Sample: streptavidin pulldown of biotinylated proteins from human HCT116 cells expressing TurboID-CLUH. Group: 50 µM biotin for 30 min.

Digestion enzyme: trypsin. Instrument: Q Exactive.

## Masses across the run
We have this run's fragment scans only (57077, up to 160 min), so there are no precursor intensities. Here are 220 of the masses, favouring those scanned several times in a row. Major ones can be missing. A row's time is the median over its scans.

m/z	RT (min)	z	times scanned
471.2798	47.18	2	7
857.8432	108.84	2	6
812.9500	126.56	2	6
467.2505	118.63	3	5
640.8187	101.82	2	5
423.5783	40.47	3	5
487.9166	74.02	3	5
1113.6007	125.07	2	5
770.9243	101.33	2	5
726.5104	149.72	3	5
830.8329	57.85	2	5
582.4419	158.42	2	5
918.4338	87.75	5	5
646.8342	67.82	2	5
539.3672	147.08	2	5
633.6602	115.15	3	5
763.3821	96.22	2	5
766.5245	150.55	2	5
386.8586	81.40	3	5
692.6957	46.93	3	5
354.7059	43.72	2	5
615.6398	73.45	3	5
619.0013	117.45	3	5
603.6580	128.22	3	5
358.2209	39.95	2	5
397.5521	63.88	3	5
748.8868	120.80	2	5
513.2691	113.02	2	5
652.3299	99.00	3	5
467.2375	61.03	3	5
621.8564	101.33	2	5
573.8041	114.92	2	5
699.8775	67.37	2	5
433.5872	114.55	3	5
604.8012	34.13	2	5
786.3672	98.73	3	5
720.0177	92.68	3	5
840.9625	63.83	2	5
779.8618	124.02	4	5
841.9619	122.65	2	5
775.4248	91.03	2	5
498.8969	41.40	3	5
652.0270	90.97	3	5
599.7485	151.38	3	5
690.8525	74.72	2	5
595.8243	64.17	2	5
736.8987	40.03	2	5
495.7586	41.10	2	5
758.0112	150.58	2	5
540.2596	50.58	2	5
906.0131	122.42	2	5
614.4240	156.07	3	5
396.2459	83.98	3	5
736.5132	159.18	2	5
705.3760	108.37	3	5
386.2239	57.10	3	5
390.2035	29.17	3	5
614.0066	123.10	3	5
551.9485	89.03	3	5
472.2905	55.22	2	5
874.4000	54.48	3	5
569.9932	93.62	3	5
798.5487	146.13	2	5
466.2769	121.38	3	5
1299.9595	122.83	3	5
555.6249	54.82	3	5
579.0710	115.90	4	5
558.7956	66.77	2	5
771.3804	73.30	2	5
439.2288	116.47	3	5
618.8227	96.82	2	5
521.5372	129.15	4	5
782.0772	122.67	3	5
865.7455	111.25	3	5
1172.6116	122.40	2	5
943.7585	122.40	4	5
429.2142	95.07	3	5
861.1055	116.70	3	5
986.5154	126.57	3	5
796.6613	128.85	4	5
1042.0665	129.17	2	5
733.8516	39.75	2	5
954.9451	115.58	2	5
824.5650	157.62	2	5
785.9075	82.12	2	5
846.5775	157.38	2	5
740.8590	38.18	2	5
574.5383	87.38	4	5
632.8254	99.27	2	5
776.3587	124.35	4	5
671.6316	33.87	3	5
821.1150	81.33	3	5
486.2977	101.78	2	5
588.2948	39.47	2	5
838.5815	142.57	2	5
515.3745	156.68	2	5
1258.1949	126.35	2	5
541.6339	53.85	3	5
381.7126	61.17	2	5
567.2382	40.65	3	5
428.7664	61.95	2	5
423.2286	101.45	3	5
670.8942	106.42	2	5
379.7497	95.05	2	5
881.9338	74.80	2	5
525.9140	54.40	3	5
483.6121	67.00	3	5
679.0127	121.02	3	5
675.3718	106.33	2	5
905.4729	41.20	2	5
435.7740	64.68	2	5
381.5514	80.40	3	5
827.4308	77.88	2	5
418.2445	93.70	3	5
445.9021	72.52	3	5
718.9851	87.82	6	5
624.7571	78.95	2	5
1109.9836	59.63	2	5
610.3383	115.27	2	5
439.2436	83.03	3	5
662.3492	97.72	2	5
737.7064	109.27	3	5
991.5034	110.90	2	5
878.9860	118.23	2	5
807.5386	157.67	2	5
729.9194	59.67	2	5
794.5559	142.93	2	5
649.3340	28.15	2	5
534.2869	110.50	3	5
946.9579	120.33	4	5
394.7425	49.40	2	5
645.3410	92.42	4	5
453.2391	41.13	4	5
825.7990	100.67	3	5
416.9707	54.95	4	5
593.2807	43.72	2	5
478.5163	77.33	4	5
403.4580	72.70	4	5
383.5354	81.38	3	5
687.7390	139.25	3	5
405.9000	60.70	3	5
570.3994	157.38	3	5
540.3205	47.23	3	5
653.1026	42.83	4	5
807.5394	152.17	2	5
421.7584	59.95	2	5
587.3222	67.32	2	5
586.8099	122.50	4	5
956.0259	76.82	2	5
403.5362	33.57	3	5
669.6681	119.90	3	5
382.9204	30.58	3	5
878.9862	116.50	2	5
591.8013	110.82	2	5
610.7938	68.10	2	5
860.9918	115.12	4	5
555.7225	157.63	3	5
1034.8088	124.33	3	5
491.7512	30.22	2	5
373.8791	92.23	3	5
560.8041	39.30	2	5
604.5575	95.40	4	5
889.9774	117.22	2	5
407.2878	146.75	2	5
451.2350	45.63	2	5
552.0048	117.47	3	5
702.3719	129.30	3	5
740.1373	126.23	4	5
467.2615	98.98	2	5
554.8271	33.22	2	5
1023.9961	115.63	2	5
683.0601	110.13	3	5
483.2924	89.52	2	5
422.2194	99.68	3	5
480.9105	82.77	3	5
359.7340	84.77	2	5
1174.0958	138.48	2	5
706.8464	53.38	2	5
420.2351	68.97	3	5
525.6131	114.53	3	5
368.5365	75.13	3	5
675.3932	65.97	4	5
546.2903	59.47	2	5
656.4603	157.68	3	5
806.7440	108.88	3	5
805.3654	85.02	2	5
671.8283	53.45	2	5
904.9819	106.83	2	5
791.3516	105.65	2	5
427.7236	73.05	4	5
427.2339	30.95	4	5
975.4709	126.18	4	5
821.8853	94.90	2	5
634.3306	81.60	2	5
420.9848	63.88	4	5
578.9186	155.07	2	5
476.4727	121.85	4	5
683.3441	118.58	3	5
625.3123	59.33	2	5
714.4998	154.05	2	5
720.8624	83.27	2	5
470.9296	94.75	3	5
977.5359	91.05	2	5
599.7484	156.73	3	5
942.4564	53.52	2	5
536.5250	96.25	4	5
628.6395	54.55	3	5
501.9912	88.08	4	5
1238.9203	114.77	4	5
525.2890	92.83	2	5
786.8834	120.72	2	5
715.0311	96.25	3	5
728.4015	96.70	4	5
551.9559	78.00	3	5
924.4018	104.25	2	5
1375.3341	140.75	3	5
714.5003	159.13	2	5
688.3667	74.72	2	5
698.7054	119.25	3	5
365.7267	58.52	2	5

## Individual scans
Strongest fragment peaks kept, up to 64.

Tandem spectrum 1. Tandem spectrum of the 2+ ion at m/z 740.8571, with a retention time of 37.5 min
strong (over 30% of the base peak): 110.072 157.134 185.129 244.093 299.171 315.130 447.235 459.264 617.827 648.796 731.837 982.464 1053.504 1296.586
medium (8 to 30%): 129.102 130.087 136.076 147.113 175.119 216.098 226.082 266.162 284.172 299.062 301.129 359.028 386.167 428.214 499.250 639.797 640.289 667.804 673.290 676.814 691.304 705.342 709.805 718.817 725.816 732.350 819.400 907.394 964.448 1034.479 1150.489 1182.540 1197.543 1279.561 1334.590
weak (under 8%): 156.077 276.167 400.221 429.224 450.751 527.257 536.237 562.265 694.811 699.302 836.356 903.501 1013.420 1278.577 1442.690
Explained peaks: 110.072 (imm. H); 129.102 (y1-H2O+); 130.087 (y1-NH3+); 136.076 (imm. Y); 147.113 (y1+); 157.134 (a2+); 185.129 (b2+); 216.098 (int NE-CO); 226.082 (int NE-H2O); 244.093 (int NE); 266.162 (y2-H2O+); 284.172 (y2+); 299.171 (b3+); 301.129 (int YH); 315.130 (int NEA); 400.221 (a4+); 428.214 (b4+); 429.224 (y3-H2O+); 447.235 (y3+); 499.250 (b5+); 527.257 (y8++); 536.237 (int YKED); 562.265 (y4+); 639.797 (y10-H2O++); 640.289 (y10-NH3++); 648.796 (y10++); 667.804 (b11++); 673.290 (y5-H2O+); 691.304 (y5+); 705.342 (y11++); 732.350 (parent-NH3++); 819.400 (y6+); 964.448 (y7-H2O+); 982.464 (y7+); 1034.479 (b9+); 1053.504 (y8+); 1182.540 (y9+); 1197.543 (b10+); 1278.577 (y10-H2O+); 1279.561 (y10-NH3+); 1296.586 (y10+); 1334.590 (b11+)
Peptide call: AINEAYKEDYHK (99%)
Source protein: Annexin A6 (ANXA6, P08133)

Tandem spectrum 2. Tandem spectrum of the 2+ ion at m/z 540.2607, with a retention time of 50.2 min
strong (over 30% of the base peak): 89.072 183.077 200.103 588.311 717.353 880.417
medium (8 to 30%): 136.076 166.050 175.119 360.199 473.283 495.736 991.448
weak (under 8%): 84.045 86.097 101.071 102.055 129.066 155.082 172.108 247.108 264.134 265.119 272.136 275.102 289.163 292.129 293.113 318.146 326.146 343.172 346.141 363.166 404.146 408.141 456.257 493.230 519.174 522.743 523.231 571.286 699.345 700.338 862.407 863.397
Explained peaks: 84.045 (imm. E-H2O); 86.097 (imm. L/I); 101.071 (imm. Q); 102.055 (imm. E); 136.076 (imm. Y); 172.108 (a2+); 175.119 (y1+); 183.077 (b2-NH3+); 200.103 (b2+); 264.134 (int QY-CO); 265.119 (int YE-CO); 272.136 (y2-NH3+); 275.102 (int YE-H2O); 289.163 (y2+); 292.129 (int QY); 293.113 (int YE); 343.172 (y3-NH3+); 346.141 (b3-NH3+); 360.199 (y3+); 363.166 (b3+); 408.141 (int YED); 456.257 (y4-NH3+); 473.283 (y4+); 495.736 (y8-H2O++); 571.286 (y5-NH3+); 588.311 (y5+); 699.345 (y6-H2O+); 717.353 (y6+); 862.407 (y7-H2O+); 863.397 (y7-NH3+); 880.417 (y7+); 991.448 (y8-NH3+)
Peptide call: AQYEDIANR (99%)
Source protein: Keratin, type II cytoskeletal 8 (KRT8, P05787) (or a close relative)

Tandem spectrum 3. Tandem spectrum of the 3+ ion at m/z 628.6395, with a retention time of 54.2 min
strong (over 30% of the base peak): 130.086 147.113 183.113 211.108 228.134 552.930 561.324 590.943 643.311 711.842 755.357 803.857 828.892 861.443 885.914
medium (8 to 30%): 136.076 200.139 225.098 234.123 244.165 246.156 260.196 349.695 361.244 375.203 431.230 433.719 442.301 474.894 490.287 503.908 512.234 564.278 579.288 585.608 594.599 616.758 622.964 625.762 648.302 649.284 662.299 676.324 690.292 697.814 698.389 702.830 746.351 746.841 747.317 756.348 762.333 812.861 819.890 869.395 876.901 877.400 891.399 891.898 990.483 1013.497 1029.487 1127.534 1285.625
Explained peaks: 130.086 (y1-NH3+); 136.076 (imm. Y); 147.113 (y1+); 200.139 (a2+); 211.108 (b2-NH3+); 225.098 (int SH); 228.134 (b2+); 260.196 (y2+); 349.695 (y6++); 361.244 (y3+); 375.203 (b3+); 431.230 (y7++); 490.287 (y4+); 503.908 (y13+++); 512.234 (b9++); 552.930 (y14+++); 561.324 (y5+); 564.278 (y9++); 590.943 (y15+++); 622.964 (parent-NH3+++); 643.311 (y11++); 662.299 (b11++); 697.814 (b12++); 698.389 (y6+); 702.830 (y12-H2O++); 711.842 (y12++); 746.351 (y13-H2O++); 746.841 (y13-NH3++); 755.357 (y13++); 762.333 (b13++); 803.857 (b14-H2O++); 812.861 (b14++); 819.890 (y14-H2O++); 828.892 (y14++); 861.443 (y7+); 869.395 (b15++); 876.901 (y15-H2O++); 877.400 (b8-NH3+); 885.914 (y15++); 990.483 (y8+); 1285.625 (y11+)
Peptide call: LNFSHGTHEYHAETIK (99%)
Source protein: Pyruvate kinase PKM (PKM, P14618)

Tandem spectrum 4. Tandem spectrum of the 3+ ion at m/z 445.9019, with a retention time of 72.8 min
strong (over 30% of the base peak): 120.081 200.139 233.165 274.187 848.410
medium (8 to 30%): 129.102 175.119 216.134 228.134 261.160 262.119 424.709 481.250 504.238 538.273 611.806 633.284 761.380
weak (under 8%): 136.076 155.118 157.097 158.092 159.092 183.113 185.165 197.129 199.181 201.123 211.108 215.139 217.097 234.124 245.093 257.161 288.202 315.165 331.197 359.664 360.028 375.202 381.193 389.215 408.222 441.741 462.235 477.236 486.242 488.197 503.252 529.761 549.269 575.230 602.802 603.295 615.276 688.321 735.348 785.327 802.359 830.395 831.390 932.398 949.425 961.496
Explained peaks: 120.081 (imm. F); 158.092 (y1-NH3+); 175.119 (y1+); 183.113 (int LS-H2O); 200.139 (int NL-CO); 201.123 (int LS); 216.134 (int SK); 228.134 (int NL); 233.165 (a2+); 234.124 (int FN-CO); 257.161 (y2-NH3+); 261.160 (b2+); 262.119 (int FN); 274.187 (y2+); 315.165 (int NLS); 375.202 (b3+); 381.193 (y6++); 389.215 (y3+); 408.222 (b7-NH3++); 424.709 (y7++); 462.235 (int FNLS); 481.250 (y8++); 488.197 (int KEDD); 504.238 (y4+); 529.761 (y9-NH3++); 538.273 (y9++); 602.802 (y10-H2O++); 603.295 (y10-NH3++); 611.806 (y10++); 615.276 (y5-H2O+); 633.284 (y5+); 761.380 (y6+); 830.395 (y7-H2O+); 831.390 (y7-NH3+); 848.410 (y7+); 961.496 (y8+)
Peptide call: LFNLSKEDDVR (99%)
Source protein: Small ribosomal subunit protein eS6 (RPS6, P62753)

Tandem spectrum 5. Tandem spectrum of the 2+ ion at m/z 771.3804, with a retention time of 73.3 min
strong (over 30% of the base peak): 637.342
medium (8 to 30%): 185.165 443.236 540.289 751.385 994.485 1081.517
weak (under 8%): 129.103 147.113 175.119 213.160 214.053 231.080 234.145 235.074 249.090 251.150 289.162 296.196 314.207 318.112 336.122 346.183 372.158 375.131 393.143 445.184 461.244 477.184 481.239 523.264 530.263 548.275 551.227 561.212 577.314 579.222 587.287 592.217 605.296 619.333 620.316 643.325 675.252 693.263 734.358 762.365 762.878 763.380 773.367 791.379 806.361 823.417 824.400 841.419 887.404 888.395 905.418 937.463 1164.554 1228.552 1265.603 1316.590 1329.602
Explained peaks: 175.119 (y1+); 185.165 (a2+); 213.160 (b2+); 231.080 (int TM[+15.9949]-H2O); 235.074 (int M[+15.9949]S); 249.090 (int TM[+15.9949]); 289.162 (y2+); 296.196 (b3-H2O+); 314.207 (b3+); 318.112 (int TM[+15.9949]S-H2O); 336.122 (int TM[+15.9949]S); 346.183 (y3+); 393.143 (int TM[+15.9949]SG); 443.236 (y4+); 445.184 (int SGWN); 461.244 (b4+); 523.264 (y5-NH3+); 530.263 (b5-H2O+); 540.289 (y5+); 548.275 (b5+); 587.287 (b6-H2O+); 605.296 (b6+); 620.316 (y6-NH3+); 637.342 (y6+); 734.358 (y7-NH3+); 751.385 (y7+); 763.380 (a7+); 773.367 (b7-H2O+); 791.379 (b7+); 841.419 (b8-CH4SO+); 887.404 (b8-H2O+); 888.395 (b8-NH3+); 905.418 (b8+); 937.463 (y8+); 994.485 (y9+); 1081.517 (y10+); 1164.554 (y11-CH4SO+); 1228.552 (y11+); 1265.603 (y12-CH4SO+); 1329.602 (y12+)
Peptide call: VLTM[+15.9949]SGWNPPPGNR (99%)
Source protein: Clustered mitochondria protein homolog (CLUH, O75153)

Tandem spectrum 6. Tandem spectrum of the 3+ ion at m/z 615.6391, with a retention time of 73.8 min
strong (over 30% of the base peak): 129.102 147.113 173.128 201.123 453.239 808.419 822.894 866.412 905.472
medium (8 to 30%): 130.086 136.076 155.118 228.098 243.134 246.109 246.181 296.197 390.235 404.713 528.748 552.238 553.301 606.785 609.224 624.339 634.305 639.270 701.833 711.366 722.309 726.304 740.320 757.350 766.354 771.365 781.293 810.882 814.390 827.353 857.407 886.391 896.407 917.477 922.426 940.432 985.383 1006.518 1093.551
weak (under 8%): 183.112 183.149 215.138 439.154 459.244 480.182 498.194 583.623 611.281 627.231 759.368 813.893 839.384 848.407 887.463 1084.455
Explained peaks: 129.102 (y1-H2O+); 130.086 (y1-NH3+); 136.076 (imm. Y); 147.113 (y1+); 173.128 (a2+); 183.112 (b2-H2O+); 201.123 (b2+); 215.138 (int LE-CO); 243.134 (int LE); 246.181 (y2+); 296.197 (b3-H2O+); 390.235 (y4+); 404.713 (y8++); 439.154 (int EGDH); 453.239 (y9++); 553.301 (y5+); 624.339 (y6+); 701.833 (y14++); 711.366 (y7+); 757.350 (y15-H2O++); 766.354 (y15++); 808.419 (y8+); 813.893 (y16-H2O++); 814.390 (y16-NH3++); 822.894 (y16++); 839.384 (b8+); 857.407 (y17-H2O++); 866.412 (y17++); 887.463 (y9-H2O+); 905.472 (y9+); 922.426 (b9-H2O+); 940.432 (b9+); 1006.518 (y10+); 1093.551 (y11+)
Peptide call: LSLEGDHSTPPSAYGSVK (99%)
Source protein: Annexin A2 (ANXA2, P07355) (or a close relative)

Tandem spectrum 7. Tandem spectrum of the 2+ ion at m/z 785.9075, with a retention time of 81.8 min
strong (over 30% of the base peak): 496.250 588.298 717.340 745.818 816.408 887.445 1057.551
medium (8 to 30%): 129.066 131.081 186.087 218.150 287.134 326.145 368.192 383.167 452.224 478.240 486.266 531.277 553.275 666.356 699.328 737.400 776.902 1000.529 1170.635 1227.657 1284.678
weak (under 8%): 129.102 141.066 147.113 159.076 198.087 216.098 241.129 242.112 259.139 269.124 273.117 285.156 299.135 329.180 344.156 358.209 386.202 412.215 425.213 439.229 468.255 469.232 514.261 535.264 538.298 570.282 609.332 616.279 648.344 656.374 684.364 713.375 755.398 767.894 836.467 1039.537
Explained peaks: 129.066 (b2+); 129.102 (y1-H2O+); 131.081 (int GT-CO); 141.066 (int GT-H2O); 147.113 (y1+); 159.076 (int GT); 186.087 (b3+); 198.087 (int GTG-H2O); 216.098 (int GTG); 218.150 (y2+); 242.112 (int GPS); 259.139 (a4+); 269.124 (b4-H2O+); 273.117 (int GTGG); 285.156 (int GGLG); 287.134 (b4+); 326.145 (b5-H2O+); 329.180 (y3-H2O+); 344.156 (b5+); 383.167 (b6-H2O+); 486.266 (a7+); 496.250 (b7-H2O+); 514.261 (b7+); 531.277 (y5+); 553.275 (b8-H2O+); 570.282 (y6-H2O+); 588.298 (y6+); 656.374 (a9+); 666.356 (b9-H2O+); 684.364 (b9+); 699.328 (y7-H2O+); 717.340 (y7+); 737.400 (b10-H2O+); 755.398 (b10+); 776.902 (parent-H2O++); 816.408 (y8+); 836.467 (b11-H2O+); 887.445 (y9+); 1000.529 (y10+); 1039.537 (y11-H2O+); 1057.551 (y11+); 1170.635 (y12+); 1227.657 (y13+); 1284.678 (y14+)
Peptide call: GAGTGGLGLAVEGPSEAK (99%)
Source protein: Filamin-A (FLNA, P21333)

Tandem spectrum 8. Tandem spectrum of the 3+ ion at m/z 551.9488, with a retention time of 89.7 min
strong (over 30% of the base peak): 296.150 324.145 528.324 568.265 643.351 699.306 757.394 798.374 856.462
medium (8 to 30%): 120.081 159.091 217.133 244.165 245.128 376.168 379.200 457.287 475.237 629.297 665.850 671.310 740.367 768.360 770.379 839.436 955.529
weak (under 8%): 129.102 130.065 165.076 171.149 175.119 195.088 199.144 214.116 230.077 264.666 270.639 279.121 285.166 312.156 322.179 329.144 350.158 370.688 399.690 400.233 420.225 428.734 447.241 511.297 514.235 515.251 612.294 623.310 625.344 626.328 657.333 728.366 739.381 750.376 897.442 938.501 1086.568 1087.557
Explained peaks: 120.081 (imm. F); 129.102 (y1-H2O+); 159.091 (imm. W); 171.149 (int VV-CO); 199.144 (int VV); 217.133 (int PF-CO); 230.077 (int ND); 244.165 (y2+); 245.128 (int PF); 264.666 (y5++); 285.166 (int AGR); 296.150 (a2+); 322.179 (y6++); 324.145 (b2+); 329.144 (int VND); 350.158 (b5++); 370.688 (y7-NH3++); 376.168 (int PFM); 379.200 (y7++); 399.690 (b6++); 420.225 (y8-NH3++); 428.734 (y8++); 457.287 (y4+); 475.237 (int PFMV); 511.297 (y5-NH3+); 528.324 (y5+); 568.265 (b4+); 625.344 (y6-H2O+); 626.328 (y6-NH3+); 643.351 (y6+); 657.333 (y12-NH3++); 665.850 (y12++); 671.310 (a5+); 699.306 (b5+); 739.381 (y7-H2O+); 740.367 (y7-NH3+); 750.376 (y13-NH3++); 757.394 (y7+); 770.379 (a6+); 798.374 (b6+); 839.436 (y8-NH3+); 856.462 (y8+); 897.442 (b7+); 938.501 (y9-NH3+); 955.529 (y9+); 1086.568 (y10+)
Peptide call: HWPFMVVNDAGRPK (99%)
Source protein: Heat shock cognate 71 kDa protein (HSPA8, P11142)

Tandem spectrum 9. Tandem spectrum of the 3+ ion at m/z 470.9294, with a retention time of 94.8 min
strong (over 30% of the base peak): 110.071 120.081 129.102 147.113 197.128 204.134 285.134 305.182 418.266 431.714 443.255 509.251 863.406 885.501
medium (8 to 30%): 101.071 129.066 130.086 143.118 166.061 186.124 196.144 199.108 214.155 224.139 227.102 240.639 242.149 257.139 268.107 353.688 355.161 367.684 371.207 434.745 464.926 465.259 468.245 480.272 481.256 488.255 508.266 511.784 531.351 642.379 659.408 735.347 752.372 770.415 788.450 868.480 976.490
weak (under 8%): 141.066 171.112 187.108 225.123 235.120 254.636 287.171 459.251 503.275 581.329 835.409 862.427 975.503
Explained peaks: 101.071 (a1+); 110.071 (imm. H); 120.081 (imm. F); 129.102 (y1-H2O+); 130.086 (y1-NH3+); 147.113 (y1+); 186.124 (y2-H2O+); 187.108 (y2-NH3+); 199.108 (int PE-CO); 204.134 (y2+); 214.155 (a2+); 224.139 (b2-H2O+); 225.123 (b2-NH3+); 227.102 (int PE); 235.120 (int HP); 242.149 (b2+); 254.636 (b4-H2O++); 257.139 (int FH-CO); 285.134 (int FH); 287.171 (y3-H2O+); 305.182 (y3+); 355.161 (int PEQ); 367.684 (b6-H2O++); 371.207 (b3-H2O+); 418.266 (y4+); 431.714 (b7-H2O++); 434.745 (y8-NH3++); 443.255 (y8++); 464.926 (parent-H2O+++); 465.259 (parent-H2O+++ isotope); 468.245 (int PEQL); 488.255 (b8-H2O++); 503.275 (y9-NH3++); 508.266 (b4-H2O+); 509.251 (b4-NH3+); 511.784 (y9++); 531.351 (y5+); 581.329 (int PEQLI); 642.379 (y6-NH3+); 659.408 (y6+); 735.347 (b6-NH3+); 752.372 (b6+); 788.450 (y7+); 862.427 (b7-H2O+); 863.406 (b7-NH3+); 868.480 (y8-NH3+); 885.501 (y8+); 975.503 (b8-H2O+); 976.490 (b8-NH3+)
Peptide call: QLFHPEQLITGK (85%); alternatively QIFHPEQLITGK (10%)
Leucine and isoleucine cannot be told apart here.
Source protein: Tubulin alpha-1A chain (TUBA1A, Q71U36) (or a close relative)

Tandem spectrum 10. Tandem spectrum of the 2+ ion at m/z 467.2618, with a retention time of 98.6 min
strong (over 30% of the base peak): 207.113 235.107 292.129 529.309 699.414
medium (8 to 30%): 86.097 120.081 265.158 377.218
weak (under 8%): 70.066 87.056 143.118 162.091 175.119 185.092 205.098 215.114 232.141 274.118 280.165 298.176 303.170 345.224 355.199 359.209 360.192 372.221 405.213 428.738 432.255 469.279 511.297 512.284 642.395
Explained peaks: 70.066 (imm. P); 86.097 (imm. L/I); 120.081 (imm. F); 175.119 (y1+); 185.092 (int PS); 205.098 (int FG); 207.113 (a2+); 215.114 (y2-NH3+); 232.141 (y2+); 235.107 (b2+); 265.158 (y5++); 274.118 (b3-H2O+); 280.165 (int LPS-H2O); 292.129 (b3+); 298.176 (int LPS); 345.224 (y3+); 355.199 (int GLPS); 377.218 (a4+); 405.213 (b4+); 432.255 (y4+); 511.297 (y5-H2O+); 512.284 (y5-NH3+); 529.309 (y5+); 642.395 (y6+); 699.414 (y7+)
Peptide call: SFGLPSIGR (99%)
Source protein: Propionyl-CoA carboxylase alpha chain, mitochondrial (PCCA, P05165)

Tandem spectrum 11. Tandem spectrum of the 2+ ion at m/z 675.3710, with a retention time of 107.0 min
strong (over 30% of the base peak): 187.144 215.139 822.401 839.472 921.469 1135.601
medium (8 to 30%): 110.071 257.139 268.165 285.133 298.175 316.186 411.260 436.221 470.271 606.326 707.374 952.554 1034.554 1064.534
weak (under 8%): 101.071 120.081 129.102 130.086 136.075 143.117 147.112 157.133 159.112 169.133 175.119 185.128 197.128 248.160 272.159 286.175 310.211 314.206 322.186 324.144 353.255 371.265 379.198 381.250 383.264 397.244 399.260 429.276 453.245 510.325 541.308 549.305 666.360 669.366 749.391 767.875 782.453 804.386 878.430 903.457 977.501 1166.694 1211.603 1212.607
Explained peaks: 129.102 (y1-H2O+); 130.086 (y1-NH3+); 147.112 (y1+); 187.144 (a2+); 197.128 (b2-H2O+); 215.139 (b2+); 248.160 (y2+); 272.159 (int TGI); 298.175 (b3-H2O+); 314.206 (int TIV); 316.186 (b3+); 379.198 (y3+); 411.260 (b4-H2O+); 436.221 (y4+); 510.325 (b5-H2O+); 549.305 (y5+); 606.326 (y6+); 666.360 (parent-H2O++); 707.374 (y7+); 804.386 (y8-H2O+); 822.401 (y8+); 903.457 (y9-H2O+); 921.469 (y9+); 1034.554 (y10+); 1135.601 (y11+)
Peptide call: TLTIVDTGIGMTK (50%); alternatively TLTLVDTGIGMTK (50%)
Leucine and isoleucine cannot be told apart here.
Source protein: Heat shock protein HSP 90-beta (HSP90AB1, P08238) (or a close relative)

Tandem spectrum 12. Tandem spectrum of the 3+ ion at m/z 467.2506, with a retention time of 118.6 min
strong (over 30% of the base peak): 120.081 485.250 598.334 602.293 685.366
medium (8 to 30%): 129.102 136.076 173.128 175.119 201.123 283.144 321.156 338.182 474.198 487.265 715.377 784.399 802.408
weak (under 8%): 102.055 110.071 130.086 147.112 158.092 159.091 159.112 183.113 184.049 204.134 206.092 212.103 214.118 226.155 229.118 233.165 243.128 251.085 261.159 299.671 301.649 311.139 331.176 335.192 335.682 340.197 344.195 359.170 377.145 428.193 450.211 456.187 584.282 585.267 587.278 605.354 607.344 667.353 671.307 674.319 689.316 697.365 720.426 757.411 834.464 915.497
Explained peaks: 120.081 (imm. F); 136.076 (imm. Y); 158.092 (y1-NH3+); 173.128 (int IS-CO); 175.119 (y1+); 183.113 (int IS-H2O); 201.123 (int IS); 212.103 (int PGG); 226.155 (b2+); 229.118 (int DI); 233.165 (int LF-CO); 243.128 (y3++); 261.159 (int LF); 283.144 (int FY-CO); 299.671 (y4++); 301.649 (b6++); 311.139 (int FY); 321.156 (y2-NH3+); 338.182 (y2+); 340.197 (b4+); 359.170 (int PGGF); 377.145 (int GGFD); 474.198 (int PGGFD); 485.250 (y3+); 487.265 (b5+); 584.282 (b6-H2O+); 585.267 (b6-NH3+); 587.278 (int PGGFDI); 598.334 (y4+); 602.293 (b6+); 667.353 (y5-H2O+); 685.366 (y5+); 697.365 (b7-H2O+); 715.377 (b7+); 784.399 (b8-H2O+); 802.408 (b8+); 915.497 (b9+)
Peptide call: KPGGFDISLFYR (99%)
Source protein: X-ray repair cross-complementing protein 6 (XRCC6, P12956)

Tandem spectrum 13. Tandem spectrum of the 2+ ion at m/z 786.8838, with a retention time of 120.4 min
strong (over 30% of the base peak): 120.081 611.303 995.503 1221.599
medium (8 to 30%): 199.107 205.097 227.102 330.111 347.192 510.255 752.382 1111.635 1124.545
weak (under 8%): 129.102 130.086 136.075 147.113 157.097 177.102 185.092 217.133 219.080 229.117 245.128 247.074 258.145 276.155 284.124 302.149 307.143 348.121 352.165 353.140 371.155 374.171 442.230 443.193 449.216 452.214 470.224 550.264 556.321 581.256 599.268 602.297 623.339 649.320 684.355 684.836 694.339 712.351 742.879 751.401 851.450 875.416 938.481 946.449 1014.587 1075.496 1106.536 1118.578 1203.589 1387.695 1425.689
Explained peaks: 120.081 (imm. F); 129.102 (y1-H2O+); 130.086 (y1-NH3+); 136.075 (imm. Y); 147.113 (y1+); 177.102 (a2+); 199.107 (int PE-CO); 205.097 (b2+); 217.133 (int FP-CO); 227.102 (int PE); 229.117 (int VE); 245.128 (int FP); 258.145 (y2-H2O+); 276.155 (y2+); 284.124 (int PEG); 302.149 (int GFP); 347.192 (y3+); 352.165 (b3+); 371.155 (int PEGS); 374.171 (int FPE); 449.216 (b4+); 470.224 (int PEGSV); 510.255 (y4+); 599.268 (int PEGSVE); 602.297 (y11-H2O++); 611.303 (y11++); 623.339 (y5+); 684.836 (y12++); 752.382 (y6+); 851.450 (y7+); 938.481 (y8+); 995.503 (y9+); 1106.536 (y10-H2O+); 1124.545 (y10+); 1203.589 (y11-H2O+); 1221.599 (y11+); 1425.689 (y13+)
Peptide call: FGFPEGSVELYAEK (99%)
Source protein: Small ribosomal subunit protein uS3 (RPS3, P23396)

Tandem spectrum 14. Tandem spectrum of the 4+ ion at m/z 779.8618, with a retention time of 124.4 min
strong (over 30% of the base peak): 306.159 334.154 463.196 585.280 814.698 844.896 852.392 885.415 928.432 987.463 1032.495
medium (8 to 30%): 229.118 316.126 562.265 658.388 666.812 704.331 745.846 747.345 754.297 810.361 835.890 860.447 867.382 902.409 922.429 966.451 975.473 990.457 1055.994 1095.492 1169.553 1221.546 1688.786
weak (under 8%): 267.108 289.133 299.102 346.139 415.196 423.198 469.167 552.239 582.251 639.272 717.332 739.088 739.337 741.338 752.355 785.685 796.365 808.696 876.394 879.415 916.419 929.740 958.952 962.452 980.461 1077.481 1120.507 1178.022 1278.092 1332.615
Explained peaks: 229.118 (int EV); 267.108 (int EH); 306.159 (a2+); 316.126 (int WE); 334.154 (b2+); 415.196 (int WEV); 423.198 (int HGID); 463.196 (b3+); 469.167 (int SDEH); 562.265 (b4+); 585.280 (y10++); 658.388 (y5+); 666.812 (y11++); 704.331 (y19+++); 717.332 (y12++); 745.846 (y13++); 747.345 (y20+++); 785.685 (y21+++); 796.365 (y14++); 814.698 (y22+++); 835.890 (y15-H2O++); 844.896 (y15++); 852.392 (y23+++); 860.447 (y7+); 885.415 (y24+++); 902.409 (y16++); 928.432 (y25+++); 958.952 (y17++); 975.473 (y8+); 987.463 (y18++); 990.457 (y26+++); 1032.495 (y9+); 1055.994 (y19++); 1120.507 (y20++); 1169.553 (y10+); 1178.022 (y21++); 1221.546 (y22++); 1278.092 (y23++); 1332.615 (y11+); 1688.786 (y15+)
Peptide call: FWEVISDEHGIDPTGTYHGDSDLQLER (99%)
Source protein: Tubulin beta-4B chain (TUBB4B, P68371) (or a close relative)

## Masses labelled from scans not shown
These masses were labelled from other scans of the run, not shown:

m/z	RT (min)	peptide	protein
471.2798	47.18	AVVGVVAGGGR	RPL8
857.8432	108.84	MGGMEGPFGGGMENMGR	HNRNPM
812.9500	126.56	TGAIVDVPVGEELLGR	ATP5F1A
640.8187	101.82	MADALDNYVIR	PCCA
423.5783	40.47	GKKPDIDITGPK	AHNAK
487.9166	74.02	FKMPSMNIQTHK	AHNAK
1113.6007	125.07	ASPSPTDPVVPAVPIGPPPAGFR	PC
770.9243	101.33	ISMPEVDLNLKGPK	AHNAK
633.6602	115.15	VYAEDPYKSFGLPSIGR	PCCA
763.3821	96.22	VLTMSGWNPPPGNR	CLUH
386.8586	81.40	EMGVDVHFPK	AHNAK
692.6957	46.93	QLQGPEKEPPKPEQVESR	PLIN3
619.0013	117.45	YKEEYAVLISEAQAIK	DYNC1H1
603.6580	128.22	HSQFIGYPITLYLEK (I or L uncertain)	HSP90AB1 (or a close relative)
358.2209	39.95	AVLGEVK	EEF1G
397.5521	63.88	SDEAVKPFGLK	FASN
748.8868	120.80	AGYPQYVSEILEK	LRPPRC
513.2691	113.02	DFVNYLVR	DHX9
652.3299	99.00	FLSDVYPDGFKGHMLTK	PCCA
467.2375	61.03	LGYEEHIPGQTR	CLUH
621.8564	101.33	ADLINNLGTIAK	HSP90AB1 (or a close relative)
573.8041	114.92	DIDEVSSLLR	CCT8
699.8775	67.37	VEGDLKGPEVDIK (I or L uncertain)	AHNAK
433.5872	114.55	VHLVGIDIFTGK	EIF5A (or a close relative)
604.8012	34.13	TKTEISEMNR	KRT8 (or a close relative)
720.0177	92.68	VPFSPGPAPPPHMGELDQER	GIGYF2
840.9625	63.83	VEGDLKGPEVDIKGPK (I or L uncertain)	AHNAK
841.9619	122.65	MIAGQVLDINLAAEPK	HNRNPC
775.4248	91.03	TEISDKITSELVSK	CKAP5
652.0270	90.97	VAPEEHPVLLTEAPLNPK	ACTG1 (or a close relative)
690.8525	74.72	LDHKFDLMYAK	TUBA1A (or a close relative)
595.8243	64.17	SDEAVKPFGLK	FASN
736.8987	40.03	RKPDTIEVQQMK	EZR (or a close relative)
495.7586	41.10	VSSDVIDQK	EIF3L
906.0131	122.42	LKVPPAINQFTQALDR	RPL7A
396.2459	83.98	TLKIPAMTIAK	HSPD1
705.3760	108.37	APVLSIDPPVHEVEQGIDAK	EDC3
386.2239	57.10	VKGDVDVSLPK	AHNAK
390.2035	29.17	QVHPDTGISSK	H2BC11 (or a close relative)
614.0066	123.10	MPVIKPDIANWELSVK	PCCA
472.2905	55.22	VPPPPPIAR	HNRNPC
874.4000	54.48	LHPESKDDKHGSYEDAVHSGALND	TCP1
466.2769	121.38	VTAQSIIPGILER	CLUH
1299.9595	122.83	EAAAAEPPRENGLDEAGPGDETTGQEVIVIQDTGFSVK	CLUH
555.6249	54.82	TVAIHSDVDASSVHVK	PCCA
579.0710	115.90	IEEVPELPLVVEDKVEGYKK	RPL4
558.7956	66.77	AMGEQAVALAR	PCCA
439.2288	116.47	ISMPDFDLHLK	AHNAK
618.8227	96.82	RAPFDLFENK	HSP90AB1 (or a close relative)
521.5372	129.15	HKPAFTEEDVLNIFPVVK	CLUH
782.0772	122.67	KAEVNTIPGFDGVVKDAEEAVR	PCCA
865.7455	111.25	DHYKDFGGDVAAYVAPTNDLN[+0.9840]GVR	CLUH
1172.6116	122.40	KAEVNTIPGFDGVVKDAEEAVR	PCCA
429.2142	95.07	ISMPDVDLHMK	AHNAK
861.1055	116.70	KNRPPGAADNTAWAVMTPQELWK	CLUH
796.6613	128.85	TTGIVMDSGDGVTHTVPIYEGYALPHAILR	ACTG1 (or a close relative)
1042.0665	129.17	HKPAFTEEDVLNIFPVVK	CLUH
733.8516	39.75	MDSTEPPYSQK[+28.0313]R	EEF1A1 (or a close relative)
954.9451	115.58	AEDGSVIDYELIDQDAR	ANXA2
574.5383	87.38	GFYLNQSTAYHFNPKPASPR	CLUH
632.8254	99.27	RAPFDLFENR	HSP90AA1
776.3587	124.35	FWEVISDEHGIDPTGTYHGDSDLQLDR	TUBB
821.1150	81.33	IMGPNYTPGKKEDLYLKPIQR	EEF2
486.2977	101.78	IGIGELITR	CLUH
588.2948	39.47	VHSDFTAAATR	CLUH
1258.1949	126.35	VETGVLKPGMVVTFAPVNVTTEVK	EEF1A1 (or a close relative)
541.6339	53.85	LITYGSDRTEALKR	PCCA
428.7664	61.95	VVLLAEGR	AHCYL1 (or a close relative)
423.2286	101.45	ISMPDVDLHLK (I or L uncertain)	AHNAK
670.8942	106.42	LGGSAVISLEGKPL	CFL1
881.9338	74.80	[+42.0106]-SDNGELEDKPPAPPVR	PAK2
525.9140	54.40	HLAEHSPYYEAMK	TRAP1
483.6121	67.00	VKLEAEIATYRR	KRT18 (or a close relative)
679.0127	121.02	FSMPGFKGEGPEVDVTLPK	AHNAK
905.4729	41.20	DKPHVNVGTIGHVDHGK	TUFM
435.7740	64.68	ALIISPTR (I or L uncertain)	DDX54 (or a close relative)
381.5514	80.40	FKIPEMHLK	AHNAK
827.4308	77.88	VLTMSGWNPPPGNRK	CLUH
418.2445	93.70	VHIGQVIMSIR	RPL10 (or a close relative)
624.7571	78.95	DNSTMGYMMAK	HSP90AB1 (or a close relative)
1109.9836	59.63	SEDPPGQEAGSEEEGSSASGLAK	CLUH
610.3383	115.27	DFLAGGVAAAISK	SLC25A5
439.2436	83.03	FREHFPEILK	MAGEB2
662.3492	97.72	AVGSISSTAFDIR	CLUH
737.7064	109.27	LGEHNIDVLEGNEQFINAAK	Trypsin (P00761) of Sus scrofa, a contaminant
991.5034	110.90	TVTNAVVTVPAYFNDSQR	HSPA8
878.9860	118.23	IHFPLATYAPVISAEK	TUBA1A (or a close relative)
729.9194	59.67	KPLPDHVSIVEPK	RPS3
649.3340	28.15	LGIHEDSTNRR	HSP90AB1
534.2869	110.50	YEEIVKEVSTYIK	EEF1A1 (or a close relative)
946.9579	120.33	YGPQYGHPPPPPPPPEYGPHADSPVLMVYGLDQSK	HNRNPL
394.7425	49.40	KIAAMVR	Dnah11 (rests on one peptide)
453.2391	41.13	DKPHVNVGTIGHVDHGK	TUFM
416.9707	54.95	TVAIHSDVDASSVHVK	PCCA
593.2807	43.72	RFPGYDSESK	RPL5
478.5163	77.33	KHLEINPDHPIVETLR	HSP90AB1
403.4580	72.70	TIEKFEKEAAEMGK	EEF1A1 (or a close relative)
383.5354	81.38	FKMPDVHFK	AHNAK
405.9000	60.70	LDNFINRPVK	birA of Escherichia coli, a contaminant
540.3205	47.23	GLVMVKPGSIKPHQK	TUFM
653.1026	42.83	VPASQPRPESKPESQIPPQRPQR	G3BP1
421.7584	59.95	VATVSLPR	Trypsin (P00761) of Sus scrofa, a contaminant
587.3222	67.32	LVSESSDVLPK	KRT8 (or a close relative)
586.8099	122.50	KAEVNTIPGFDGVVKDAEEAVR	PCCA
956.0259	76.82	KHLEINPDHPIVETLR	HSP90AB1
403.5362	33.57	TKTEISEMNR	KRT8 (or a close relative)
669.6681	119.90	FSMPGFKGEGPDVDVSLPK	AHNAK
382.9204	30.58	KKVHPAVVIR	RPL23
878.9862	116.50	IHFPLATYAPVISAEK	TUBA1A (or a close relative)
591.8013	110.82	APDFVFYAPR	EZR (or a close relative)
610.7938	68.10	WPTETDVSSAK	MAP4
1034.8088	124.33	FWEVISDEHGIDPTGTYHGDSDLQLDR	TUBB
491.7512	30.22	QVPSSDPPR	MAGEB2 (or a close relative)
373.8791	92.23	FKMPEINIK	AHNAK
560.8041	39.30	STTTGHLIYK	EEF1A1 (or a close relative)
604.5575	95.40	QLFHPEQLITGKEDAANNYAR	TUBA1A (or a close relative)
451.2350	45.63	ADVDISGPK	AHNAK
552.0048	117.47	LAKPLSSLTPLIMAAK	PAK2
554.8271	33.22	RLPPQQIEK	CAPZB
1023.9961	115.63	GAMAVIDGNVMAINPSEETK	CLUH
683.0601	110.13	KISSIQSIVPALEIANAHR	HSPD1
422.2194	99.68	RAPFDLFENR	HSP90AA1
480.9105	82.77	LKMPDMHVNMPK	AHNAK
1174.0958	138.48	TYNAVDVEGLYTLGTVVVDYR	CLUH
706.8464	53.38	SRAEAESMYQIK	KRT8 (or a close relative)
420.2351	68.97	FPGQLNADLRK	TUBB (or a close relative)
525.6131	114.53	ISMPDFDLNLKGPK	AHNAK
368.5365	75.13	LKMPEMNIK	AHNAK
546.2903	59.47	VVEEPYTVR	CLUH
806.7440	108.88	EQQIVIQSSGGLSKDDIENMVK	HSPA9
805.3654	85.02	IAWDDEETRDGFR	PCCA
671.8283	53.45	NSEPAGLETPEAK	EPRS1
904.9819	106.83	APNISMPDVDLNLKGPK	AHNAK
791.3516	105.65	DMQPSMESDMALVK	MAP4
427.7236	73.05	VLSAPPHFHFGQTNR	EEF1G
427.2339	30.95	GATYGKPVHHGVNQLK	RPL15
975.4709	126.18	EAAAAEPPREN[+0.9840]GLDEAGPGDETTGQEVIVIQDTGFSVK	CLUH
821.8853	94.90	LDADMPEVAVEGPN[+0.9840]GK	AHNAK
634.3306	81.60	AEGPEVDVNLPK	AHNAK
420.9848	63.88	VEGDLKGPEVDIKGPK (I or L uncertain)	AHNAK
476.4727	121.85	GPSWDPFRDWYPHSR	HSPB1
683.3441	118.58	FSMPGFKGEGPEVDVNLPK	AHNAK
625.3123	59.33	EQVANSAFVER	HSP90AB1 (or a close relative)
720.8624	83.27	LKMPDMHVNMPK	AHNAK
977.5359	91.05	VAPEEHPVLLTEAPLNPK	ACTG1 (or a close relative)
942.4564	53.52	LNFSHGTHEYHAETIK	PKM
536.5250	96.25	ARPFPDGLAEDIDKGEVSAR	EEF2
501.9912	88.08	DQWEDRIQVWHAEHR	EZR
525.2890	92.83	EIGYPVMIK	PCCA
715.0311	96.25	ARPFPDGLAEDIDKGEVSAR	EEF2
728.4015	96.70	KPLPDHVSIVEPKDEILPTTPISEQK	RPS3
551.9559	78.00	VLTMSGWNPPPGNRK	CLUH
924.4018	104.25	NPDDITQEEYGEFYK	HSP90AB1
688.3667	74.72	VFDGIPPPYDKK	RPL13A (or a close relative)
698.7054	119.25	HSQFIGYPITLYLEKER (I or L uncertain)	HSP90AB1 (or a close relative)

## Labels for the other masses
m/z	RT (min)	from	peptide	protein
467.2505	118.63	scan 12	KPGGFDISLFYR	XRCC6
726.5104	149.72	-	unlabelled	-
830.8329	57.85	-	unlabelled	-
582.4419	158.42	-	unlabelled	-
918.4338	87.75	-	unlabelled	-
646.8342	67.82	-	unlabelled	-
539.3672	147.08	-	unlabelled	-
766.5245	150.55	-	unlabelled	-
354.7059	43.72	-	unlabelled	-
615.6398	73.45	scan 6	LSLEGDHSTPPSAYGSVK	ANXA2 (or a close relative)
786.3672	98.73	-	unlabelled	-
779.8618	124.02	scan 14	FWEVISDEHGIDPTGTYHGDSDLQLER	TUBB4B (or a close relative)
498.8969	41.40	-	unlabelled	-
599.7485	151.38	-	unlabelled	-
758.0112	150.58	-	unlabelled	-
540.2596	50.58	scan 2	AQYEDIANR	KRT8 (or a close relative)
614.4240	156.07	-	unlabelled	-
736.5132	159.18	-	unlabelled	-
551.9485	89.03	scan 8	HWPFMVVNDAGRPK	HSPA8
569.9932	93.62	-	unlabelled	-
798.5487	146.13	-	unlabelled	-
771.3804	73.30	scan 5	VLTM[+15.9949]SGWNPPPGNR	CLUH
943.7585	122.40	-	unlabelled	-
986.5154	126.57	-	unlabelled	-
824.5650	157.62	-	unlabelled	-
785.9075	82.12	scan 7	GAGTGGLGLAVEGPSEAK	FLNA
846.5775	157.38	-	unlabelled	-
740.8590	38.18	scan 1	AINEAYKEDYHK	ANXA6
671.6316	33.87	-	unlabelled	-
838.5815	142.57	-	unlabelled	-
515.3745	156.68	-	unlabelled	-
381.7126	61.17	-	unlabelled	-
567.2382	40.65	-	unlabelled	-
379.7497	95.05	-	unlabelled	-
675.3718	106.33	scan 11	TLTIVDTGIGMTK (I or L uncertain)	HSP90AB1 (or a close relative)
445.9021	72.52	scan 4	LFNLSKEDDVR	RPS6
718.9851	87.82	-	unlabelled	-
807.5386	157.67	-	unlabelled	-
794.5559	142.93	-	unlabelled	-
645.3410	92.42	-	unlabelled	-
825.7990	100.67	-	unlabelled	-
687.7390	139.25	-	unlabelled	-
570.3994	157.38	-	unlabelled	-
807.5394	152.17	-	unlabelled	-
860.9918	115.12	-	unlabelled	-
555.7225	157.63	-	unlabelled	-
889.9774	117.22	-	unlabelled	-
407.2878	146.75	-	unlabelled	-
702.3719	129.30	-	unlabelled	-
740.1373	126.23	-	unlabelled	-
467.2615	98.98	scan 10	SFGLPSIGR	PCCA
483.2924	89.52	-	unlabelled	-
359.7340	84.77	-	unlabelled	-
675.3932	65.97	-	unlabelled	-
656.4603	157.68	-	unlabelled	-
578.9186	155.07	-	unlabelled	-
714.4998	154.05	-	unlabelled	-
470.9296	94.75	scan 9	QLFHPEQLITGK	TUBA1A (or a close relative)
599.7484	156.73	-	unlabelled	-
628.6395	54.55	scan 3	LNFSHGTHEYHAETIK	PKM
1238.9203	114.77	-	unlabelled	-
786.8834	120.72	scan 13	FGFPEGSVELYAEK	RPS3
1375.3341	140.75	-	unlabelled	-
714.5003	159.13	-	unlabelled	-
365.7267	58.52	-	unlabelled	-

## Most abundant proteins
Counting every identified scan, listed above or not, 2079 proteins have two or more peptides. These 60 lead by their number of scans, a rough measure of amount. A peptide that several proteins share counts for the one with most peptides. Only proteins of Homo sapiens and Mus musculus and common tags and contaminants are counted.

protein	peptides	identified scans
Neuroblast differentiation-associated protein AHNAK (AHNAK, Q09666)	401	1721
Clustered mitochondria protein homolog (CLUH, O75153)	86	725
Heat shock protein HSP 90-beta (HSP90AB1, P08238)	65	544
Propionyl-CoA carboxylase alpha chain, mitochondrial (PCCA, P05165)	60	431
Plectin (PLEC, Q15149)	218	383
Elongation factor 1-alpha 1 (EEF1A1, P68104) (or a close relative)	35	356
Fatty acid synthase (FASN, P49327)	98	300
60 kDa heat shock protein, mitochondrial (HSPD1, P10809)	49	269
Microtubule-associated protein 4 (MAP4, P27816)	78	257
Ezrin (EZR, P15311)	50	226
Pyruvate carboxylase, mitochondrial (PC, P11498)	64	222
Keratin, type II cytoskeletal 8 (KRT8, P05787)	48	213
T-complex protein 1 subunit theta (CCT8, P50990)	45	209
Tubulin beta chain (TUBB, P07437)	29	208
Actin, cytoplasmic 2 (ACTG1, P63261) (or a close relative)	24	208
Bifunctional ligase/repressor BirA (birA, P06709, Escherichia coli), a common contaminant	17	197
Myosin-9 (MYH9, P35579)	98	193
Heat shock protein HSP 90-alpha (HSP90AA1, P07900)	36	190
Filamin-A (FLNA, P21333)	77	183
Streptavidin (P22629, Streptomyces avidinii), a common contaminant	12	177
Tubulin alpha-1A chain (TUBA1A, Q71U36) (or a close relative)	23	173
Heat shock cognate 71 kDa protein (HSPA8, P11142)	36	167
Sperm-associated antigen 5 (SPAG5, Q96R06)	48	152
Pyruvate kinase PKM (PKM, P14618)	31	152
Leucine-rich PPR motif-containing protein, mitochondrial (LRPPRC, P42704)	61	134
A-kinase anchor protein 12 (AKAP12, Q02952)	59	134
ATP synthase F(1) complex subunit alpha, mitochondrial (ATP5F1A, P25705)	36	134
Annexin A2 (ANXA2, P07355)	34	134
Endoplasmin (HSP90B1, P14625)	46	131
DNA-dependent protein kinase catalytic subunit (PRKDC, P78527)	86	130
Clathrin heavy chain 1 (CLTC, Q00610)	56	130
Keratin, type I cytoskeletal 18 (KRT18, P05783)	37	130
Elongation factor 2 (EEF2, P13639)	42	128
Keratin, type I cytoskeletal 19 (KRT19, P08727)	32	126
Protein AHNAK2 (AHNAK2, Q8IVF2)	76	125
Cytoplasmic dynein 1 heavy chain 1 (DYNC1H1, Q14204)	92	121
Unconventional myosin-VI (MYO6, Q9UM54)	57	118
Heat shock 70 kDa protein 1A (HSPA1A, P0DMV8)	33	118
Heterogeneous nuclear ribonucleoproteins A2/B1 (HNRNPA2B1, P22626)	29	116
Bifunctional glutamate/proline--tRNA ligase (EPRS1, P07814)	55	111
Shootin-1 (SHTN1, A0MZ66)	43	108
Stress-70 protein, mitochondrial (HSPA9, P38646)	39	104
Annexin A1 (ANXA1, P04083)	26	104
Talin-1 (TLN1, Q9Y490)	63	103
ATP-dependent RNA helicase A (DHX9, Q08211)	39	99
GRB10-interacting GYF protein 2 (GIGYF2, Q6Y7W6)	44	98
Heterogeneous nuclear ribonucleoprotein M (HNRNPM, P52272)	38	98
Large ribosomal subunit protein uL4 (RPL4, P36578)	28	98
Eukaryotic translation initiation factor 4 gamma 1 (EIF4G1, Q04637)	45	97
X-ray repair cross-complementing protein 5 (XRCC5, P13010)	37	95
Methylcrotonoyl-CoA carboxylase subunit alpha, mitochondrial (MCCC1, Q96RQ3)	26	95
ATP synthase F(1) complex subunit beta, mitochondrial (ATP5F1B, P06576)	23	94
Valine--tRNA ligase (VARS1, P26640)	41	93
Eukaryotic translation initiation factor 4B (EIF4B, P23588)	31	92
Eukaryotic initiation factor 4A-I (EIF4A1, P60842)	28	89
Melanoma-associated antigen B2 (MAGEB2, O15479)	19	88
Heterogeneous nuclear ribonucleoprotein U (HNRNPU, Q00839)	33	87
Endoplasmic reticulum chaperone BiP (HSPA5, P11021)	32	87
Poly [ADP-ribose] polymerase 1 (PARP1, P09874)	37	86
Stalled ribosome sensor GCN1 (GCN1, Q92616)	63	85